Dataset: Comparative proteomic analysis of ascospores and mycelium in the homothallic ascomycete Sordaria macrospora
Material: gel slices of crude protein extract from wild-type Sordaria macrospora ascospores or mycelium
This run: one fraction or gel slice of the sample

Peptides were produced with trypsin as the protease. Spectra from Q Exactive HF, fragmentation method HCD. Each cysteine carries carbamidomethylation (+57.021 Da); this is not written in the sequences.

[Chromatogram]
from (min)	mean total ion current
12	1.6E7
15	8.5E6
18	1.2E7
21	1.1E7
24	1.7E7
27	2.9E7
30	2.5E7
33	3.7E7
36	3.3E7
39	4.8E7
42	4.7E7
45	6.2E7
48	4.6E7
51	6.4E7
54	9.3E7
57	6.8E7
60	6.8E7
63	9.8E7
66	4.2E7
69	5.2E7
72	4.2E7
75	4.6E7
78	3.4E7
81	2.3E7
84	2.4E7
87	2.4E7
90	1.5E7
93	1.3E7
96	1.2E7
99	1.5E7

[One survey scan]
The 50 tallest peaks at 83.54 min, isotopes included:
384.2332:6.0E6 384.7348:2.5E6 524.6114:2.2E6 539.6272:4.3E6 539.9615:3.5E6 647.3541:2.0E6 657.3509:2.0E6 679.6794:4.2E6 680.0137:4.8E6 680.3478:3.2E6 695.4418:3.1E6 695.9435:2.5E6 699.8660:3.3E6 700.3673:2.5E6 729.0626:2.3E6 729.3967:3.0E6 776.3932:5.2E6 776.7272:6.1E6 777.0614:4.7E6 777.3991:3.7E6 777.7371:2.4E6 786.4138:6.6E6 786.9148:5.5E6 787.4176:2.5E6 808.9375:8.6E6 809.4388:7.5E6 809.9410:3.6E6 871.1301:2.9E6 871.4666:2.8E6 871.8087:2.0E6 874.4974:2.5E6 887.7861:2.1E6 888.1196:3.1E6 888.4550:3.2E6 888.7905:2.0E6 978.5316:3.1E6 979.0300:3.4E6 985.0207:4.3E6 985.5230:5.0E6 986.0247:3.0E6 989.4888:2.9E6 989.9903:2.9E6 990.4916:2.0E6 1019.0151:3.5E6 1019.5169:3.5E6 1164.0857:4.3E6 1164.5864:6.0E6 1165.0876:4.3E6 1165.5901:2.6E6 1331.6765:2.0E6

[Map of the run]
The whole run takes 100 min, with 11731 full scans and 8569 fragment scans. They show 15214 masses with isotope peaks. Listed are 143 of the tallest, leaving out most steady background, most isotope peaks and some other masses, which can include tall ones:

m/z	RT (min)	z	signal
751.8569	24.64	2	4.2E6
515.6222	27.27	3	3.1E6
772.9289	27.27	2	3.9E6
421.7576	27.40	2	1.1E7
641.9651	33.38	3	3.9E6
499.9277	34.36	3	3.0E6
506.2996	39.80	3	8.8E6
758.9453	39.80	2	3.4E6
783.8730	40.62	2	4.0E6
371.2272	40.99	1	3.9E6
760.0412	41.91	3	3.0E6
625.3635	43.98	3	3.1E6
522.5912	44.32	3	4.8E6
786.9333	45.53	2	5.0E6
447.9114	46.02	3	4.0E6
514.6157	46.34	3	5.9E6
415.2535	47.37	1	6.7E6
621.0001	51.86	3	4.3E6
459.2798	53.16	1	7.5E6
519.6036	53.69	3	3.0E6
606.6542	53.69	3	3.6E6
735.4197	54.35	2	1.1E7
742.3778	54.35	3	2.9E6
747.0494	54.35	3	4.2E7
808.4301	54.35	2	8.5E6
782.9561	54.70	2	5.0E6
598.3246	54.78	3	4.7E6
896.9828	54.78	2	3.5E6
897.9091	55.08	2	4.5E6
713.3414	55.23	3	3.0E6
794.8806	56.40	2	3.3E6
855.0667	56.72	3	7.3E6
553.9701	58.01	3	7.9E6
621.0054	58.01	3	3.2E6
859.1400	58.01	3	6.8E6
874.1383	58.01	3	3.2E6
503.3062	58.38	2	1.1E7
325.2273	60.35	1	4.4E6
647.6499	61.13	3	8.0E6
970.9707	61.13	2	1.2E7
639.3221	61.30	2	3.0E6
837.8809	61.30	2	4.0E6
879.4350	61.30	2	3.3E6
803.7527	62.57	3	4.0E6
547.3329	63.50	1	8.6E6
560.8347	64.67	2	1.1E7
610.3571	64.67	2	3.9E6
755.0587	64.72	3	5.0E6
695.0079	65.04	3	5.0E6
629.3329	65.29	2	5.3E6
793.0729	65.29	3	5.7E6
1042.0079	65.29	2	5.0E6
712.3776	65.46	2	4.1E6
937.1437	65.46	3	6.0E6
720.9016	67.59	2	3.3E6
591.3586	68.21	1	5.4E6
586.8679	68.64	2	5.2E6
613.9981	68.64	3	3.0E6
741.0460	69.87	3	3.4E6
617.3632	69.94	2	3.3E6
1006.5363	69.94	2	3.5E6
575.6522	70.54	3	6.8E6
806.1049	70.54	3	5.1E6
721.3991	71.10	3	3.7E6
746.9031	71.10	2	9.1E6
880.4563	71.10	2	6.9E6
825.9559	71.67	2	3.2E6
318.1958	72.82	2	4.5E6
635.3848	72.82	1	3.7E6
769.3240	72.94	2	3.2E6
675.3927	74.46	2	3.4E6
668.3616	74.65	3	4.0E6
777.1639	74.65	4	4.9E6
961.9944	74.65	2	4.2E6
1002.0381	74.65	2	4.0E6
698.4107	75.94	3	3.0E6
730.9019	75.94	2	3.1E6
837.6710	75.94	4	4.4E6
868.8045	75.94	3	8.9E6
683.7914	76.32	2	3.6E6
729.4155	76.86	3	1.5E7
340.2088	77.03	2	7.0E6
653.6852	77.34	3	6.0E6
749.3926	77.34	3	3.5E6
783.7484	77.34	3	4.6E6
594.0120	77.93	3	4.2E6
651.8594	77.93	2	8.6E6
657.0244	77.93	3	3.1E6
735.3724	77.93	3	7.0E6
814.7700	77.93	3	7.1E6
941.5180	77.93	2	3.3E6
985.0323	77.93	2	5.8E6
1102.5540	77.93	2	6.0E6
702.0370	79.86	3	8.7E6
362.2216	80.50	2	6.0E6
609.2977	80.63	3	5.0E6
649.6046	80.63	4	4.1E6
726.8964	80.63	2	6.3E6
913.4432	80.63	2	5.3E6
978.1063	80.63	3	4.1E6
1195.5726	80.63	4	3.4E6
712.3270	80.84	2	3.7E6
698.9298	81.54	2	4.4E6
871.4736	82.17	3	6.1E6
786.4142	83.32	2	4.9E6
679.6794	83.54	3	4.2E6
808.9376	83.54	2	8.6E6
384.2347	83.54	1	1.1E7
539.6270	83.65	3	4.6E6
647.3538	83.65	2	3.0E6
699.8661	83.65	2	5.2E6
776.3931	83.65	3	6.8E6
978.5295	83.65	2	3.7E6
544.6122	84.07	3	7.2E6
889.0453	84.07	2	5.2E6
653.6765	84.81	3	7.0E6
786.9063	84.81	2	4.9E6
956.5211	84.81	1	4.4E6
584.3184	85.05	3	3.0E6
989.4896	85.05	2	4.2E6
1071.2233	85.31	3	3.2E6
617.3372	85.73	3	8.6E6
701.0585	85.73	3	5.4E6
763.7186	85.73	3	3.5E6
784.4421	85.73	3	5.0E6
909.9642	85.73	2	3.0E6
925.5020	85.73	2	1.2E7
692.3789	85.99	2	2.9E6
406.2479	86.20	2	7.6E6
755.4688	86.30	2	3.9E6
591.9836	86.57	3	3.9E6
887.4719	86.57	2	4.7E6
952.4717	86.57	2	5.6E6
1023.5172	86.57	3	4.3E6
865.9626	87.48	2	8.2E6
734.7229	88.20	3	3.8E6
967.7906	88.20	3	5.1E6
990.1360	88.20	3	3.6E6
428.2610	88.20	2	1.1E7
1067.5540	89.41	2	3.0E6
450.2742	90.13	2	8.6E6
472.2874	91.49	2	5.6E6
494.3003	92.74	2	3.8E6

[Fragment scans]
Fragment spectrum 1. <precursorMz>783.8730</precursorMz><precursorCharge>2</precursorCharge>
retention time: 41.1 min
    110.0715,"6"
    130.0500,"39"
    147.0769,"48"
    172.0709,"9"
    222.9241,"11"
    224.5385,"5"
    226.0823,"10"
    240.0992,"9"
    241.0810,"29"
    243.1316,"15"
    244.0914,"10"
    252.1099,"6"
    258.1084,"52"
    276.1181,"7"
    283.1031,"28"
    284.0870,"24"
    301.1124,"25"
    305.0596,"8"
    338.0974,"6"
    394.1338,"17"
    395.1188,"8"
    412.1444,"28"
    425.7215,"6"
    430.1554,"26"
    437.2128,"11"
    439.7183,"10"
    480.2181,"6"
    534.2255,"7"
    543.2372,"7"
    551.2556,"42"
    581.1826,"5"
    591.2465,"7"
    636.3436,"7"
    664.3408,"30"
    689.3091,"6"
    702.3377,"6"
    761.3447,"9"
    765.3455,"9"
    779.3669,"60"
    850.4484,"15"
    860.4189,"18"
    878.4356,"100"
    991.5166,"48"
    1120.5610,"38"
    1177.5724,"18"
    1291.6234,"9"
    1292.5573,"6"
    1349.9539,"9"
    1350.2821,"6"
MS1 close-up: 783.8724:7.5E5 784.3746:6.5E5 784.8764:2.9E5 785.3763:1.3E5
Identified fragments: 147.08 y1 +Q, 276.12 y2 +E, 689.31 y6, 437.21 b4, 551.26 b5 +N, 664.34 b6 +I, 779.37 b7 +D, 878.44 b8 +V, 439.72 b8^2, 991.52 b9 +L, 1120.56 b10 +E, 1177.57 b11 +G, 1291.62 b12 +N, 130.05 y1-17, 258.11 y2-18, 430.16 y4-17, 534.23 b5-17, 860.42 b8-18, 636.34 a6, 172.07 internal GN, 226.08 internal NE-18, 243.13 internal LE, 244.09 internal NE, 252.11 internal HN, 283.10 internal EGN-18, 301.11 internal EGN, 480.22 internal HNID, 110.07 immonium H
Best match: LGEHNIDVLEGNEQ (0.99)

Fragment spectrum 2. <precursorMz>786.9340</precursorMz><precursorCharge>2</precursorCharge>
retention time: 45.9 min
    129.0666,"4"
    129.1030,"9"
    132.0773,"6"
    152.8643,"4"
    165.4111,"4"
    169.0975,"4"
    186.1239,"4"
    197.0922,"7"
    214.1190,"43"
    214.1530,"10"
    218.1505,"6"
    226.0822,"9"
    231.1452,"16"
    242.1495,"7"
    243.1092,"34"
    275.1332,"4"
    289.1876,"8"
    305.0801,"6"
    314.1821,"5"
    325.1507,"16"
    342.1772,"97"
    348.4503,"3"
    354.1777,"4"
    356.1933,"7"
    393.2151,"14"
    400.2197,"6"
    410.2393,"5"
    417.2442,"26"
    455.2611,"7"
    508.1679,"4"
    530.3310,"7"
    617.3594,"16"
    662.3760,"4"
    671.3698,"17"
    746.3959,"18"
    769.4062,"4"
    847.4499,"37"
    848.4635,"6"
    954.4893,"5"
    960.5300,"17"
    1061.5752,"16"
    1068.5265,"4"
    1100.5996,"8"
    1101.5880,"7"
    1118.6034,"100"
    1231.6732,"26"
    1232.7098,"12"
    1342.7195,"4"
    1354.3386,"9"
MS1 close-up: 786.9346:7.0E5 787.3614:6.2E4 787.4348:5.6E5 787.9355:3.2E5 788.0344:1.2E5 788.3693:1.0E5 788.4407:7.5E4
Identified fragments: 218.15 y2 +AK, 289.19 y3 +A, 417.24 y4 +Q, 530.33 y5 +I, 617.36 y6 +S, 746.40 y7 +E, 847.45 y8 +T, 960.53 y9 +L, 1061.58 y10 +T, 1118.60 y11 +G, 1231.67 y12 +I, 214.12 b2 +VN, 342.18 b3 +Q, 455.26 b4 +I, 129.10 y1-18, 400.22 y4-17, 1100.60 y11-18, 1101.59 y11-17, 1342.72 y13-17, 671.37 y13-18^2, 197.09 b2-17, 325.15 b3-17, 186.12 a2, 314.18 a3, 214.15 internal QI-28, 242.15 internal QI, 243.11 internal NQ, 356.19 internal NQI
Best match: VNQIGTLTESIQAAK (0.99)

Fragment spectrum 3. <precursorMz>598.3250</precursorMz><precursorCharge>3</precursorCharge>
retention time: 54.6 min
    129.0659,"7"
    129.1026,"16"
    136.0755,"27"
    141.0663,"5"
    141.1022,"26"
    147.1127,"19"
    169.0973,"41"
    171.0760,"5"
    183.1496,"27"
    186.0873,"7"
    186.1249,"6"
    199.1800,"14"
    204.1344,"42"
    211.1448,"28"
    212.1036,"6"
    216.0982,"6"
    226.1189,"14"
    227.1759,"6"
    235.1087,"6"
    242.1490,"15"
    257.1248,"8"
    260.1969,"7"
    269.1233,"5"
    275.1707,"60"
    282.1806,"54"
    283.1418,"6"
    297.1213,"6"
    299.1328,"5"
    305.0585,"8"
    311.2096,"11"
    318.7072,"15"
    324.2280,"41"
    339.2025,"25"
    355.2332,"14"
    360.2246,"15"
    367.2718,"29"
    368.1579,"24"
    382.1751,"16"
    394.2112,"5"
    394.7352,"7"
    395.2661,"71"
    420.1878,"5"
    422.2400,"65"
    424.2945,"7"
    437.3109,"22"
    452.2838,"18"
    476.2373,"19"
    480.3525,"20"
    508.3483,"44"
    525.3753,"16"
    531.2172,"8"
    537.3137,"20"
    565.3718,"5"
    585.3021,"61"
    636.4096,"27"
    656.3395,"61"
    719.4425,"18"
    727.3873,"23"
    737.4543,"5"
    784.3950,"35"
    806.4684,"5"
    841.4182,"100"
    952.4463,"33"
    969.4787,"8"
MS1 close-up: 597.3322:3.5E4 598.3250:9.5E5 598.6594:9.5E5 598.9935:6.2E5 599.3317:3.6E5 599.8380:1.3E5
Identified fragments: 147.11 y1 +K, 204.13 y2 +G, 275.17 y3 +A, 422.24 y4 +F, 585.30 y5 +Y, 656.34 y6 +A, 784.40 y8 +GA, 841.42 y9 +G, 969.48 y10 +Q, 169.10 b2 +AP, 282.18 b3 +I, 395.27 b4 +I, 508.35 b5 +L, 636.41 b6 +Q, 737.45 b7 +T, 129.10 y1-18, 186.12 y2-18, 952.45 y10-17, 719.44 b7-18, 806.47 b8-18, 141.10 a2, 367.27 a4, 480.35 a5, 129.07 internal GA, 183.15 internal PI-28, 186.09 internal QG, 199.18 internal II-28, 211.14 internal PI, 216.10 internal SQ, 227.18 internal II, 235.11 internal AY, 242.15 internal LQ, 257.12 internal GGAA, 324.23 internal PII, 355.23 internal ILQ, 382.18 internal AYF, 437.31 internal PIIL, 565.37 internal PIILQ, 136.08 immonium Y
Best match: APIILQTSQGGAAYFAGK (0.99)

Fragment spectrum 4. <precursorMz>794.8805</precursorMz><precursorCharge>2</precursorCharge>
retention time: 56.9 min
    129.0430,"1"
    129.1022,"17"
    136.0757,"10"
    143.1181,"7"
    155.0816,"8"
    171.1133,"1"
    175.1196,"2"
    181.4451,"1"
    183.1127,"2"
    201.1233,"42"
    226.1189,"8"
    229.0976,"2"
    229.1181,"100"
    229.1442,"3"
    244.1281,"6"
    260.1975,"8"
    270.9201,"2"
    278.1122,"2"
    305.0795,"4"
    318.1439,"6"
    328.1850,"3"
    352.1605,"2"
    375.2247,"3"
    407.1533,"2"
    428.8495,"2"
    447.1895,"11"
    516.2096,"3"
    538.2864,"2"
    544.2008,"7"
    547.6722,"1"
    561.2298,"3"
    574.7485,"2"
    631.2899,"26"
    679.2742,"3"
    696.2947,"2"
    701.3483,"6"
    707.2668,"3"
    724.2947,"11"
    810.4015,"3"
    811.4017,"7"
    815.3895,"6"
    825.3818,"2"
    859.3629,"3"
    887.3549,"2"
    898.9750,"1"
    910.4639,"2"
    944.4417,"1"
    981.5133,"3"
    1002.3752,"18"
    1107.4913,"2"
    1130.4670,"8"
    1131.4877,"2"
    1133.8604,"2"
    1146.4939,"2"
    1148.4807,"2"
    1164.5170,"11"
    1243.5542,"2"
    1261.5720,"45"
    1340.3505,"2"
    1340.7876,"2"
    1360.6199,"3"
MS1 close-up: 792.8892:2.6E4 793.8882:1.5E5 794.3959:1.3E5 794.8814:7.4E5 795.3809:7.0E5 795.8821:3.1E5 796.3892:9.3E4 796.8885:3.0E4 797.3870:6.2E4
Identified fragments: 260.20 y2 +KL, 375.22 y3 +D, 538.29 y4 +Y, 701.35 y5 +Y, 815.39 y6 +N, 944.44 y7 +E, 1107.49 y8 +Y, 1164.52 y9 +G, 1261.57 y10 +P, 631.29 y10^2, 1360.62 y11 +V, 229.12 b2 +VE, 328.19 b3 +V, 1146.49 y9-18, 1243.55 y10-18, 201.12 a2, 155.08 internal PG, 244.13 internal DK, 278.11 internal NY, 318.14 internal PGY, 407.15 internal YEN, 447.19 internal PGYE, 561.23 internal PGYEN, 724.29 internal PGYENY, 136.08 immonium Y
Best match: VEVPGYENYYDKL (0.99)

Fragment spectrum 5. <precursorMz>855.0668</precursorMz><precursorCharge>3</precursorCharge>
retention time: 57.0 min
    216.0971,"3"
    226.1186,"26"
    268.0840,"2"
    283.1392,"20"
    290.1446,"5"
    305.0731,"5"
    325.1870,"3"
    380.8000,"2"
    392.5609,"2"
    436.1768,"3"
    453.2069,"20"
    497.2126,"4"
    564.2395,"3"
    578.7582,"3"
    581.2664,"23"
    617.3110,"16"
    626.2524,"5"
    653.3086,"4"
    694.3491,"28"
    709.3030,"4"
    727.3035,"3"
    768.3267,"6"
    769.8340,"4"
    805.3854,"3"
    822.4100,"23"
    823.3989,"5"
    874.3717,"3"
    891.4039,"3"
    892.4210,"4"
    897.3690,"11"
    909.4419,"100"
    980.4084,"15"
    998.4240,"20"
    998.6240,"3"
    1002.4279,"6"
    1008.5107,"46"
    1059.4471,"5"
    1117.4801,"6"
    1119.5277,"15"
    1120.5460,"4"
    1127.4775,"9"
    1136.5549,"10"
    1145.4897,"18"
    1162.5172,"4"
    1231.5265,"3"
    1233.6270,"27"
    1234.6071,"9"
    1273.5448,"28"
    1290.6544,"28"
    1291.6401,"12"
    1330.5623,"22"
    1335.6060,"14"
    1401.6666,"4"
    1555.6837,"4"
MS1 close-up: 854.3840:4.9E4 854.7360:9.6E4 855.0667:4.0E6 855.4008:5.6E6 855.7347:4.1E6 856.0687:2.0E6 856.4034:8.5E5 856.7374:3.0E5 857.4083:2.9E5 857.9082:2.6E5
Identified fragments: 290.14 y2 +DR, 453.21 y3 +Y, 581.27 y4 +Q, 694.35 y5 +L, 822.41 y6 +Q, 909.44 y7 +S, 1008.51 y8 +V, 1136.55 y9 +Q, 1233.63 y10 +P, 617.31 y10^2, 1290.65 y11 +G, 653.31 b6, 768.33 b7 +D, 897.37 b8 +E, 998.42 b9 +T, 1145.49 b10 +F, 1273.54 b11 +Q, 1330.56 b12 +G, 1555.68 b14 +PQ, 436.18 y3-17, 564.24 y4-17, 805.39 y6-17, 892.42 y7-17, 1119.53 y9-17, 1401.67 y12-17, 980.41 b9-18, 1127.48 b10-18, 769.83 b14-17^2, 216.10 internal SQ, 226.12 internal PQ, 283.14 internal QGP, 325.19 internal PQV, 497.21 internal DPFH, 626.25 internal PFHDE, 727.30 internal PFHDET
Best match: VGDPFHDETFQGPQVSQLQYDR (0.99)

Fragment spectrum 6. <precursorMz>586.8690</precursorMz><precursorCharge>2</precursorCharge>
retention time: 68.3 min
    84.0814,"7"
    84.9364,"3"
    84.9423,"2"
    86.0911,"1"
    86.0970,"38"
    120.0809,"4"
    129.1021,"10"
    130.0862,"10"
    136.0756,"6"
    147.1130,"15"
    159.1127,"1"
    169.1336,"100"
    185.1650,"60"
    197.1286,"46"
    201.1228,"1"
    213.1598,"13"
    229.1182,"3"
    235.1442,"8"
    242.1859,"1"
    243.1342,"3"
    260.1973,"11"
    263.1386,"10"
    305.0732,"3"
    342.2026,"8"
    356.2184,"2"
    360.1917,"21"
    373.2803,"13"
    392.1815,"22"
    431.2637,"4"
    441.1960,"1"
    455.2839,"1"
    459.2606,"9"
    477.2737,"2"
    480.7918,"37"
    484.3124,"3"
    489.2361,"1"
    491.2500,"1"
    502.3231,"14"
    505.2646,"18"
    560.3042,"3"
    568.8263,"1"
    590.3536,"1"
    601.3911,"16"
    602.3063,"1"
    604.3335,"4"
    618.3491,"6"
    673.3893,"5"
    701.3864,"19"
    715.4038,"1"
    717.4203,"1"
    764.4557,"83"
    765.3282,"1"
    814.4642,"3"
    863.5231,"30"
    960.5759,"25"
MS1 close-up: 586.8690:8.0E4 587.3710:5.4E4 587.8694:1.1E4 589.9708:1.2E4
Identified fragments: 147.11 y1 +K, 260.20 y2 +L, 373.28 y3 +L, 502.32 y4 +E, 601.39 y5 +V, 764.46 y6 +Y, 863.52 y7 +V, 960.58 y8 +P, 480.79 y8^2, 213.16 b2 +LV, 129.10 y1-18, 130.09 y1-17, 242.19 y2-18, 484.31 y4-18, 185.17 a2, 169.13 internal VP-28, 197.13 internal VP, 201.12 internal VE-28, 229.12 internal VE, 235.14 internal VY-28, 243.13 internal EL, 263.14 internal VY, 342.20 internal VEL, 356.22 internal ELL, 360.19 internal PVY, 392.18 internal YVE, 455.28 internal VELL, 459.26 internal VPVY, 491.25 internal VYVE, 505.26 internal YVEL, 701.39 internal PVYVEL, 84.08 immonium K-17, 86.10 immonium L/I, 136.08 immonium Y
Best match: LVPVYVELLK (0.99)

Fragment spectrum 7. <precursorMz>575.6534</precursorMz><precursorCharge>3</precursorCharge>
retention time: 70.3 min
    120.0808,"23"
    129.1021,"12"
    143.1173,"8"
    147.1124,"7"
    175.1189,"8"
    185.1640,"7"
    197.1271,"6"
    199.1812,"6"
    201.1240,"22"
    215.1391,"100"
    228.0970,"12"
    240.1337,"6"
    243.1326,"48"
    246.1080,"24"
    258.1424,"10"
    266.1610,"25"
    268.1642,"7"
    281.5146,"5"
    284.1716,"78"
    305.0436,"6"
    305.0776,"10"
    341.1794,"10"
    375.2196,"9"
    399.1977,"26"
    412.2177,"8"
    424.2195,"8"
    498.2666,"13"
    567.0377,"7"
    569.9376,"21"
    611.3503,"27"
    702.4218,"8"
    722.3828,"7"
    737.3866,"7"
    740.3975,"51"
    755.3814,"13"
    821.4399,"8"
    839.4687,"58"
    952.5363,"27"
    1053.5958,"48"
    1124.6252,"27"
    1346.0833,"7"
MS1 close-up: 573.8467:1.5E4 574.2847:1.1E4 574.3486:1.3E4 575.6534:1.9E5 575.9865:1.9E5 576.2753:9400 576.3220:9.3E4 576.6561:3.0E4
Identified fragments: 147.11 y1 +K, 284.17 y2 +H, 399.20 y3 +D, 498.27 y4 +V, 611.35 y5 +I, 740.40 y6 +E, 839.47 y7 +V, 952.54 y8 +I, 1053.60 y9 +T, 1124.63 y10 +A, 243.13 b2 +LE, 129.10 y1-18, 266.16 y2-18, 722.38 y6-18, 821.44 y7-18, 755.38 b8-18, 215.14 a2, 201.12 internal SL, 228.10 internal TGS-18, 240.13 internal GSL-18, 246.11 internal TGS, 258.14 internal GSL
Best match: LETGSLATIVEIVDHK (0.99)

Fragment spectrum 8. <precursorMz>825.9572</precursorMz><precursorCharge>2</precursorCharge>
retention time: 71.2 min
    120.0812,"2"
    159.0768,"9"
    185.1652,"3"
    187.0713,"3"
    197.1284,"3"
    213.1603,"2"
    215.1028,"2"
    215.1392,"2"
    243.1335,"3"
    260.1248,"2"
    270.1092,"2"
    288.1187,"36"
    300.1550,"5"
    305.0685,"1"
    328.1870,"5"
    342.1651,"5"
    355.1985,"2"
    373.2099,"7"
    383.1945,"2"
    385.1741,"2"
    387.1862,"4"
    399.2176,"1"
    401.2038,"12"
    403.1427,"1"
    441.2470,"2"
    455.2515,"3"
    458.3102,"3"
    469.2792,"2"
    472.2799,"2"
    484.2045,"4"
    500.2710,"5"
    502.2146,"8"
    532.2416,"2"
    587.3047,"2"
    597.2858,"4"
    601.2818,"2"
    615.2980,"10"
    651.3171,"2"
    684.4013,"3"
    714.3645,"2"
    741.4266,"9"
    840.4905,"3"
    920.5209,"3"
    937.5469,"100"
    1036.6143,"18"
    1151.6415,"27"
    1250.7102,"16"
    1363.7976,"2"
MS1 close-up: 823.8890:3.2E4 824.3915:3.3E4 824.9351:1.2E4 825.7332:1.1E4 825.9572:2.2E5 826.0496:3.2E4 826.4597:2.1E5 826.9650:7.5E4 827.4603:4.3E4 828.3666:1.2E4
Identified fragments: 458.31 y4, 684.40 y6 +PE, 741.43 y7 +G, 840.49 y8 +V, 937.55 y9 +P, 469.28 y9^2, 1036.61 y10 +V, 1151.64 y11 +D, 1250.71 y12 +V, 1363.80 y13 +I, 159.08 b2 +TG, 288.12 b3 +E, 401.20 b4 +I, 500.27 b5 +V, 615.30 b6 +D, 714.36 b7 +V, 920.52 y9-17, 270.11 b3-18, 383.19 b4-18, 597.29 b6-18, 260.12 a3, 373.21 a4, 472.28 a5, 587.30 a6, 185.17 internal IV-28, 187.07 internal GE, 197.13 internal VP, 213.16 internal IV, 215.10 internal VD, 215.14 internal EI-28, 243.13 internal EI, 300.16 internal GEI, 328.19 internal IVD
Best match: TGEIVDVPVGPELLGR (0.99)

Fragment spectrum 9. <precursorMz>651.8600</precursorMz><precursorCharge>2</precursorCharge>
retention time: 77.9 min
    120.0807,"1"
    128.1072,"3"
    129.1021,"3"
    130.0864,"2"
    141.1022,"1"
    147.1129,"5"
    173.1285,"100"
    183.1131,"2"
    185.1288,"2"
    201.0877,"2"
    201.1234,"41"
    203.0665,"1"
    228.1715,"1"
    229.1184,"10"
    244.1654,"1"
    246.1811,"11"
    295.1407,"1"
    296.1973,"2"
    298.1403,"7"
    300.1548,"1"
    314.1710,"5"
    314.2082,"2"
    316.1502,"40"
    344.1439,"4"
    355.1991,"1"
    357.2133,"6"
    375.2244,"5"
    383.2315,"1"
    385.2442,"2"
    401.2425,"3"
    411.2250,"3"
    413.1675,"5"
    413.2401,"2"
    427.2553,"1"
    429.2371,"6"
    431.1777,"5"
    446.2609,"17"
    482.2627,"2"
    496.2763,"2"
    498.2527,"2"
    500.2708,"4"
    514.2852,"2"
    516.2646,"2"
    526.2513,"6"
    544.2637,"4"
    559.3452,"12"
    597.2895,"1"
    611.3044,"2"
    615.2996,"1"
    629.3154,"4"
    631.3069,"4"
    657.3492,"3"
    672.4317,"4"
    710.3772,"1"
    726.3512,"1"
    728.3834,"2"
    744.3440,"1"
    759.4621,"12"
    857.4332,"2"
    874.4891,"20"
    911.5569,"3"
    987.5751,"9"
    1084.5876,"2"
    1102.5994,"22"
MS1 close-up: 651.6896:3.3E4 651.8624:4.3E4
Identified fragments: 147.11 y1 +K, 246.18 y2 +V, 375.22 y3 +E, 446.26 y4 +A, 559.35 y5 +I, 672.43 y6 +I, 759.46 y7 +S, 874.49 y8 +D, 987.58 y9 +L, 1102.60 y10 +D, 201.12 b2 +SL, 316.15 b3 +D, 429.24 b4 +L, 544.26 b5 +D, 129.10 y1-18, 130.09 y1-17, 228.17 y2-18, 357.21 y3-18, 1084.59 y10-18, 183.11 b2-18, 298.14 b3-18, 411.23 b4-18, 526.25 b5-18, 173.13 a2, 401.24 a4, 516.26 a5, 185.13 internal IA, 201.09 internal AE, 203.07 internal DS, 229.12 internal LD, 296.20 internal SII-18, 300.15 internal AEV, 314.17 internal IAE, 314.21 internal SII, 344.14 internal DLD, 385.24 internal SIIA, 413.24 internal IAEV, 427.26 internal IIAE, 431.18 internal DLDS
Best match: SLDLDSIIAEVK (0.99)

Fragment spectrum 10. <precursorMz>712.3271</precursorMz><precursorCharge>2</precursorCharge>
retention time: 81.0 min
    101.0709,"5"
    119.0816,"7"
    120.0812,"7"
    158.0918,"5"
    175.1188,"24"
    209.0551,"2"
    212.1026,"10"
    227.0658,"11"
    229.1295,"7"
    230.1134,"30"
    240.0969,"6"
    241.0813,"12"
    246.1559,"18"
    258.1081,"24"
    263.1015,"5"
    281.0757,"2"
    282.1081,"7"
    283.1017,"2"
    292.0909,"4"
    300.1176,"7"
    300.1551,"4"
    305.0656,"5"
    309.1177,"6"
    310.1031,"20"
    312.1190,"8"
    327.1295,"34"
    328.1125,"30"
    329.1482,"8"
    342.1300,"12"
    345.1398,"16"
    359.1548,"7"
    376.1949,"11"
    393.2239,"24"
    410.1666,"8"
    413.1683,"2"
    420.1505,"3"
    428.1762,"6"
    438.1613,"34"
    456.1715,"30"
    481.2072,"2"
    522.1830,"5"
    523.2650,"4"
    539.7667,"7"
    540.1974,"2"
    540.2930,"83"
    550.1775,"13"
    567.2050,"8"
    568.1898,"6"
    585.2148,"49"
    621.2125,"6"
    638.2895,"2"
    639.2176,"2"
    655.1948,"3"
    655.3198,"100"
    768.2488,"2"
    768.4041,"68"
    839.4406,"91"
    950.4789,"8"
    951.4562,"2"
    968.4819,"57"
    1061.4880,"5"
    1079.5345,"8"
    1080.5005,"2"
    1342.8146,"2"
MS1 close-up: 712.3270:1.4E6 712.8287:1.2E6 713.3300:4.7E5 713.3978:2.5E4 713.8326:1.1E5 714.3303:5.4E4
Identified fragments: 175.12 y1 +R, 246.16 y2 +A, 393.22 y3 +F, 540.29 y4 +F, 655.32 y5 +D, 768.40 y6 +I, 839.44 y7 +A, 968.48 y8 +E, 227.07 b2 +(-17.03)-QD, 328.11 b3 +T, 456.17 b4 +Q, 585.21 b5 +E, 158.09 y1-17, 229.13 y2-17, 376.19 y3-17, 523.27 y4-17, 638.29 y5-17, 950.48 y8-18, 951.46 y8-17, 539.77 y9-18^2, 209.06 b2-18, 310.10 b3-18, 438.16 b4-18, 567.21 b5-18, 568.19 b5-17, 300.12 a3, 428.18 a4, 212.10 internal TQ-18, 230.11 internal TQ, 240.10 internal QE-18, 258.11 internal QE, 263.10 internal DF, 300.16 internal AID, 327.13 internal DTQ-18, 329.15 internal QEA, 345.14 internal DTQ, 359.15 internal TQE, 481.21 internal DFFA, 101.07 immonium Q, 120.08 immonium F
Best match: (-17.03)-QDTQEAIDFFAR (0.99)

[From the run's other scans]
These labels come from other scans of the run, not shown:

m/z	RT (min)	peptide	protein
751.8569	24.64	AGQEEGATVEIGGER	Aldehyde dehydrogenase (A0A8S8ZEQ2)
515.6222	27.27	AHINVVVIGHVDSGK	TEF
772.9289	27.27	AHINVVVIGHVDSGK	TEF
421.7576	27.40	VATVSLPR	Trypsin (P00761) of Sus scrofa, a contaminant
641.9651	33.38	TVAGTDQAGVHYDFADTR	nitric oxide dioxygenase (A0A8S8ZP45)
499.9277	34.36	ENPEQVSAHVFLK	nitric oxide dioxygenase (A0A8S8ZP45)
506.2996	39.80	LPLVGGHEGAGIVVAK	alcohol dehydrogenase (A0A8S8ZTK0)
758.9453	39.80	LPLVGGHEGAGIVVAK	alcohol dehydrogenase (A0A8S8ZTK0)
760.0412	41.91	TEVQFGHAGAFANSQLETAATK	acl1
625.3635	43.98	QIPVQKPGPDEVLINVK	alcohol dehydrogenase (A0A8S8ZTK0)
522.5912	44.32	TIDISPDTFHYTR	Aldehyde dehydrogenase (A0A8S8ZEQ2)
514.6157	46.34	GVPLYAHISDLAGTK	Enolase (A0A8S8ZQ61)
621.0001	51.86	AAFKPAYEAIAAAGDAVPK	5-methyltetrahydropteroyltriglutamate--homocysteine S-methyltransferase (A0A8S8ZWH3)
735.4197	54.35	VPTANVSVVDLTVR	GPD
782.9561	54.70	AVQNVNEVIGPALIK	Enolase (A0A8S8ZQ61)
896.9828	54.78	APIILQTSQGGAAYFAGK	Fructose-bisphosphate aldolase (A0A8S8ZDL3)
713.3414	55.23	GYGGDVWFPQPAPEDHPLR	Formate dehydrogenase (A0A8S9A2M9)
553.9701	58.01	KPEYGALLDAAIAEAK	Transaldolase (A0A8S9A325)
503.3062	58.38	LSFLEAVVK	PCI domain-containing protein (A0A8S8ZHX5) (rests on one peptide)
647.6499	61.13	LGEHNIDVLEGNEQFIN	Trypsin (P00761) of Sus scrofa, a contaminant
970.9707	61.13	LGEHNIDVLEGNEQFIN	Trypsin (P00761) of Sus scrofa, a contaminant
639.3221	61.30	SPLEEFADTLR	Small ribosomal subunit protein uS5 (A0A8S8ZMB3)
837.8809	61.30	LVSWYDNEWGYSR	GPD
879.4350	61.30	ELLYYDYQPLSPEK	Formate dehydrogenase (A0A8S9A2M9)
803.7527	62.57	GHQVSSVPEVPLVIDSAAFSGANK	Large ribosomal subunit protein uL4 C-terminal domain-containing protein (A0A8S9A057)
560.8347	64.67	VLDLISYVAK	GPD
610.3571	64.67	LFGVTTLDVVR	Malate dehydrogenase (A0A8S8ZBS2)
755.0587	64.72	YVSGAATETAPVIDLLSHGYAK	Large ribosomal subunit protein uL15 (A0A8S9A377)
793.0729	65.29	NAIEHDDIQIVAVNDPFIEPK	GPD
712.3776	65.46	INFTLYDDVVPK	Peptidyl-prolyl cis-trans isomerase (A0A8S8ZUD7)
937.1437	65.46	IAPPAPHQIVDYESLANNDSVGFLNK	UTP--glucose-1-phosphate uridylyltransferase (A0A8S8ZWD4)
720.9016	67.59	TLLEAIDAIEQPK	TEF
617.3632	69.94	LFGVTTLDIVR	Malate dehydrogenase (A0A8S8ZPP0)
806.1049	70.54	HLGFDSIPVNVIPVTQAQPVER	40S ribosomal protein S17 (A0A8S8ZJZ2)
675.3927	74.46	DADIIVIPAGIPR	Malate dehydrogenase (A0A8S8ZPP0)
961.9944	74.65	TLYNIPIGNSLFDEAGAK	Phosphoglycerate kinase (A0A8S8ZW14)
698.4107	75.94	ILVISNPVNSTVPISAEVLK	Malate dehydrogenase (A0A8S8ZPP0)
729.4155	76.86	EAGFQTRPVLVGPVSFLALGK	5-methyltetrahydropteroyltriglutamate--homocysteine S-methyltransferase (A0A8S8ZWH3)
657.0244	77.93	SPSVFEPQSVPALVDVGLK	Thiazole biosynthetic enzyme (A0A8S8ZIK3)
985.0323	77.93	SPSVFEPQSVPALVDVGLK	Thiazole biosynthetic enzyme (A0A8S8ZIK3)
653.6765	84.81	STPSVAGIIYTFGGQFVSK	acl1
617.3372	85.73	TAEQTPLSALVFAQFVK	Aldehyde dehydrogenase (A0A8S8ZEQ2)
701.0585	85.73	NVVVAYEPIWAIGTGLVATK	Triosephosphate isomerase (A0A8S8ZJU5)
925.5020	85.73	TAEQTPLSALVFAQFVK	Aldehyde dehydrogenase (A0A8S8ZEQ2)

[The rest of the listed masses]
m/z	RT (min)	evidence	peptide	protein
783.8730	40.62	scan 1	LGEHNIDVLEGNEQ	Trypsin (P00761) of Sus scrofa, a contaminant
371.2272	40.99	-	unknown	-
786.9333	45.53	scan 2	VNQIGTLTESIQAAK	Enolase (A0A8S8ZQ61)
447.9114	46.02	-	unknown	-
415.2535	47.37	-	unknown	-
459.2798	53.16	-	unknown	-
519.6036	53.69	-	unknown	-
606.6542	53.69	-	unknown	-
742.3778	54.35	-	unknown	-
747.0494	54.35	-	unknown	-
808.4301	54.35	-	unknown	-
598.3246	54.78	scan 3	APIILQTSQGGAAYFAGK	Fructose-bisphosphate aldolase (A0A8S8ZDL3)
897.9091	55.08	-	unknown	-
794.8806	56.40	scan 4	VEVPGYENYYDKL	Elongation factor 2 (A0A8S9A7J5)
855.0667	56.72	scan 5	VGDPFHDETFQGPQVSQLQYDR	Aldehyde dehydrogenase (A0A8S8ZEQ2)
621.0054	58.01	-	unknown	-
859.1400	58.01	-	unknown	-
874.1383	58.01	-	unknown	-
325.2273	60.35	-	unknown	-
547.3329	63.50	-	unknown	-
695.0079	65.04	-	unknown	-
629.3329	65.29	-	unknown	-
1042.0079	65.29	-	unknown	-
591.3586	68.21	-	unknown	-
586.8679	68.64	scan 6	LVPVYVELLK	5-methyltetrahydropteroyltriglutamate--homocysteine S-methyltransferase (A0A8S8ZWH3)
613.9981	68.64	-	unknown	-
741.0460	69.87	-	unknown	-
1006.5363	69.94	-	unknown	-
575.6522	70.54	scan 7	LETGSLATIVEIVDHK	Large ribosomal subunit protein eL14 domain-containing protein (A0A8S8ZUU2)
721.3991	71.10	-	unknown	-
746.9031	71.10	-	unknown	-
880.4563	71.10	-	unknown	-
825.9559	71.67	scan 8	TGEIVDVPVGPELLGR	ATP synthase subunit alpha (A0A8S8ZW40)
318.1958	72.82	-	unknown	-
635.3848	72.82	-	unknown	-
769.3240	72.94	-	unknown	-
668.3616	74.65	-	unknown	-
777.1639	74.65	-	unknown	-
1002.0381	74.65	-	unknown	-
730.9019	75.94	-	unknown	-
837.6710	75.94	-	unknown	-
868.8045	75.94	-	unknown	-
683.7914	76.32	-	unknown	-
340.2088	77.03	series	probably a PEG-type polymer or detergent, one of a series 44.026 Da apart in neutral mass	-
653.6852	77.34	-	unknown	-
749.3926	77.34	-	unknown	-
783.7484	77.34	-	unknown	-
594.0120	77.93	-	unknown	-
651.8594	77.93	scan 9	SLDLDSIIAEVK	KRT1 of Homo sapiens (or a close relative), a contaminant
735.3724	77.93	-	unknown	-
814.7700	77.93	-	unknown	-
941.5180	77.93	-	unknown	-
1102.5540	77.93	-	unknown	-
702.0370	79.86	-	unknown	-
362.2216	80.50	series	probably a PEG-type polymer or detergent, one of a series 44.026 Da apart in neutral mass	-
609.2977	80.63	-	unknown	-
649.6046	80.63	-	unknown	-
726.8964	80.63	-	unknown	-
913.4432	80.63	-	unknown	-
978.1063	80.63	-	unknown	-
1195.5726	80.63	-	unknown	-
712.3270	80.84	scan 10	(-17.03)-QDTQEAIDFFAR	alcohol dehydrogenase (A0A8S8ZTK0)
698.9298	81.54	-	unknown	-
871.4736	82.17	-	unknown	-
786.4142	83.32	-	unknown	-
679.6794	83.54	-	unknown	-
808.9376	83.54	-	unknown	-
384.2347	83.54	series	probably a PEG-type polymer or detergent, one of a series 44.026 Da apart in neutral mass	-
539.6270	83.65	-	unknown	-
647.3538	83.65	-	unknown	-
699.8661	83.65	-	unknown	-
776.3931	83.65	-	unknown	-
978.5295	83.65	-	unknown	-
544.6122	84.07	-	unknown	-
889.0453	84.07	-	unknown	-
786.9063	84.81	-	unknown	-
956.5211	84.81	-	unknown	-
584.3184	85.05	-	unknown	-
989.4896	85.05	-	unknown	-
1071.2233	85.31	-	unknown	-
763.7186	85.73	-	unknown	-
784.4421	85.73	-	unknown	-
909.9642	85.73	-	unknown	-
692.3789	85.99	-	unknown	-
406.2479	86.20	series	probably a PEG-type polymer or detergent, one of a series 44.026 Da apart in neutral mass	-
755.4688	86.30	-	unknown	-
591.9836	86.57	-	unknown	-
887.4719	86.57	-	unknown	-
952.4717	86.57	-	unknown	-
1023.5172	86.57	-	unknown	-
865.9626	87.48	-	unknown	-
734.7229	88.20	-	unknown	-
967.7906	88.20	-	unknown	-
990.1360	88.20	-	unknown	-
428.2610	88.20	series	probably a PEG-type polymer or detergent, one of a series 44.026 Da apart in neutral mass	-
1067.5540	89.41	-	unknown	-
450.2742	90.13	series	probably a PEG-type polymer or detergent, one of a series 44.026 Da apart in neutral mass	-
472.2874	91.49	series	probably a PEG-type polymer or detergent, one of a series 44.026 Da apart in neutral mass	-
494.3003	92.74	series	probably a PEG-type polymer or detergent, one of a series 44.026 Da apart in neutral mass	-

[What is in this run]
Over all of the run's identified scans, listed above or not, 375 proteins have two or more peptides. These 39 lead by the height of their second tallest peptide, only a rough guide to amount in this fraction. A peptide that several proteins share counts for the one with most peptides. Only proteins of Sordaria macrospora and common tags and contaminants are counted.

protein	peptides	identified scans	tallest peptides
Glyceraldehyde-3-phosphate dehydrogenase (GPD, Q8WZN0)	11	41	1.1E7 1.1E7 5.7E6
Trypsin (P00761, Sus scrofa), a common contaminant	8	23	1.2E7 1.1E7 4.0E6
Aldehyde dehydrogenase (SMACR_08869, A0A8S8ZEQ2)	27	91	8.6E6 7.3E6 4.8E6
5-methyltetrahydropteroyltriglutamate--homocysteine S-methyltransferase (SMACR_05345, A0A8S8ZWH3)	31	67	1.5E7 5.2E6 4.3E6
Enolase (SMACR_00379, A0A8S8ZQ61)	20	58	5.9E6 5.0E6 5.0E6
Heat shock protein 70 (SMACR_08900, A0A8S8ZGZ7)	19	40	6.2E6 4.0E6 1.6E6
alcohol dehydrogenase (SMACR_02442, A0A8S8ZTK0)	12	43	8.8E6 3.7E6 3.1E6
Elongation factor 2 (SMACR_00852, A0A8S9A7J5)	26	60	3.4E6 3.3E6 2.0E6
Malate dehydrogenase (SMACR_07106, A0A8S8ZPP0)	15	39	3.4E6 3.3E6 3.0E6
Elongation factor 1-alpha (TEF, Q09069)	12	38	3.9E6 3.3E6 2.7E6
ATP citrate synthase (acl1, A0A8S8ZNB4)	21	45	7.0E6 3.0E6 2.6E6
nitric oxide dioxygenase (SMACR_05696, A0A8S8ZP45)	12	30	3.9E6 3.0E6 2.5E6
Formate dehydrogenase (SMACR_02657, A0A8S9A2M9)	13	26	3.3E6 3.0E6 1.5E6
Small ribosomal subunit protein uS5 (SMACR_07419, A0A8S8ZMB3)	7	12	3.4E6 3.0E6 1.3E6
Fructose-bisphosphate aldolase (SMACR_08213, A0A8S8ZDL3)	12	32	4.7E6 2.8E6 2.8E6
Malate dehydrogenase (SMACR_08400, A0A8S8ZBS2)	13	27	3.9E6 2.8E6 2.5E6
40S ribosomal protein S7 (SMACR_06672, A0A8S8ZP33)	6	9	3.0E6 2.8E6 1.9E6
Citrate synthase (SMACR_02401, A0A8S8ZFM5)	13	17	2.5E6 2.2E6 8.1E5
Nucleoside diphosphate kinase (SMACR_04392, A0A8S8ZKY4)	4	11	2.0E6 1.9E6 2.1E5
Phosphoglycerate kinase (SMACR_03048, A0A8S8ZW14)	18	32	4.2E6 1.8E6 1.8E6
Large ribosomal subunit protein uL4 C-terminal domain-containing protein (SMACR_02606, A0A8S9A057)	11	21	4.0E6 1.8E6 9.9E5
40S ribosomal protein S3 (SMACR_01921, A0A8S8ZF38)	7	13	2.8E6 1.8E6 1.4E6
Thiazole biosynthetic enzyme (SMACR_06409, A0A8S8ZIK3)	3	8	3.1E6 1.8E6 0
Catalase-peroxidase (katG, A0A8S8ZXI8)	19	31	2.8E6 1.7E6 1.4E6
Keratin, type II cytoskeletal 1 (KRT1, P04264, Homo sapiens), a common contaminant	16	26	8.6E6 1.7E6 1.5E6
60S ribosomal protein L7 (SMACR_02108, A0A8S8ZG88)	8	18	1.7E6 1.7E6 1.2E6
ATP synthase subunit beta (SMACR_04164, A0A8S8ZKG8)	11	20	1.9E6 1.5E6 1.3E6
Ketol-acid reductoisomerase, mitochondrial (SMACR_03111, A0A8S8ZUD5)	9	15	2.2E6 1.5E6 1.2E6
Transaldolase (SMACR_05032, A0A8S9A325)	9	12	7.9E6 1.5E6 1.3E6
Histidine kinase/HSP90-like ATPase domain-containing protein (SMACR_04445, A0A8S8ZWW4)	18	32	2.2E6 1.4E6 1.2E6
ATP synthase subunit alpha (SMACR_05959, A0A8S8ZW40)	14	23	3.2E6 1.4E6 1.4E6
non-chaperonin molecular chaperone ATPase (SMACR_04972, A0A8S8ZGD3)	13	23	2.3E6 1.4E6 1.3E6
Large ribosomal subunit protein uL6 alpha-beta domain-containing protein (SMACR_04274, A0A8S9A2S4)	9	16	1.7E6 1.4E6 4.8E5
Adenosylhomocysteinase (SMACR_03032, A0A8S8ZTV9)	7	14	1.6E6 1.3E6 1.2E6
Saccharopine dehydrogenase [NADP(+), L-glutamate-forming] (SMACR_02595, A0A8S9A061)	6	8	1.8E6 1.3E6 8.7E5
Thioredoxin domain-containing protein (SMACR_07435, A0A8S8ZLW2)	5	5	2.4E6 1.3E6 1.1E6
2-methylcitrate dehydratase (SMACR_01359, A0A8S8ZW27)	12	24	2.4E6 1.2E6 1.2E6
Peptidyl-prolyl cis-trans isomerase (SMACR_01404, A0A8S8ZUD7)	5	16	4.1E6 1.2E6 6.2E5
Triosephosphate isomerase (SMACR_02004, A0A8S8ZJU5)	7	12	5.4E6 1.2E6 4.7E5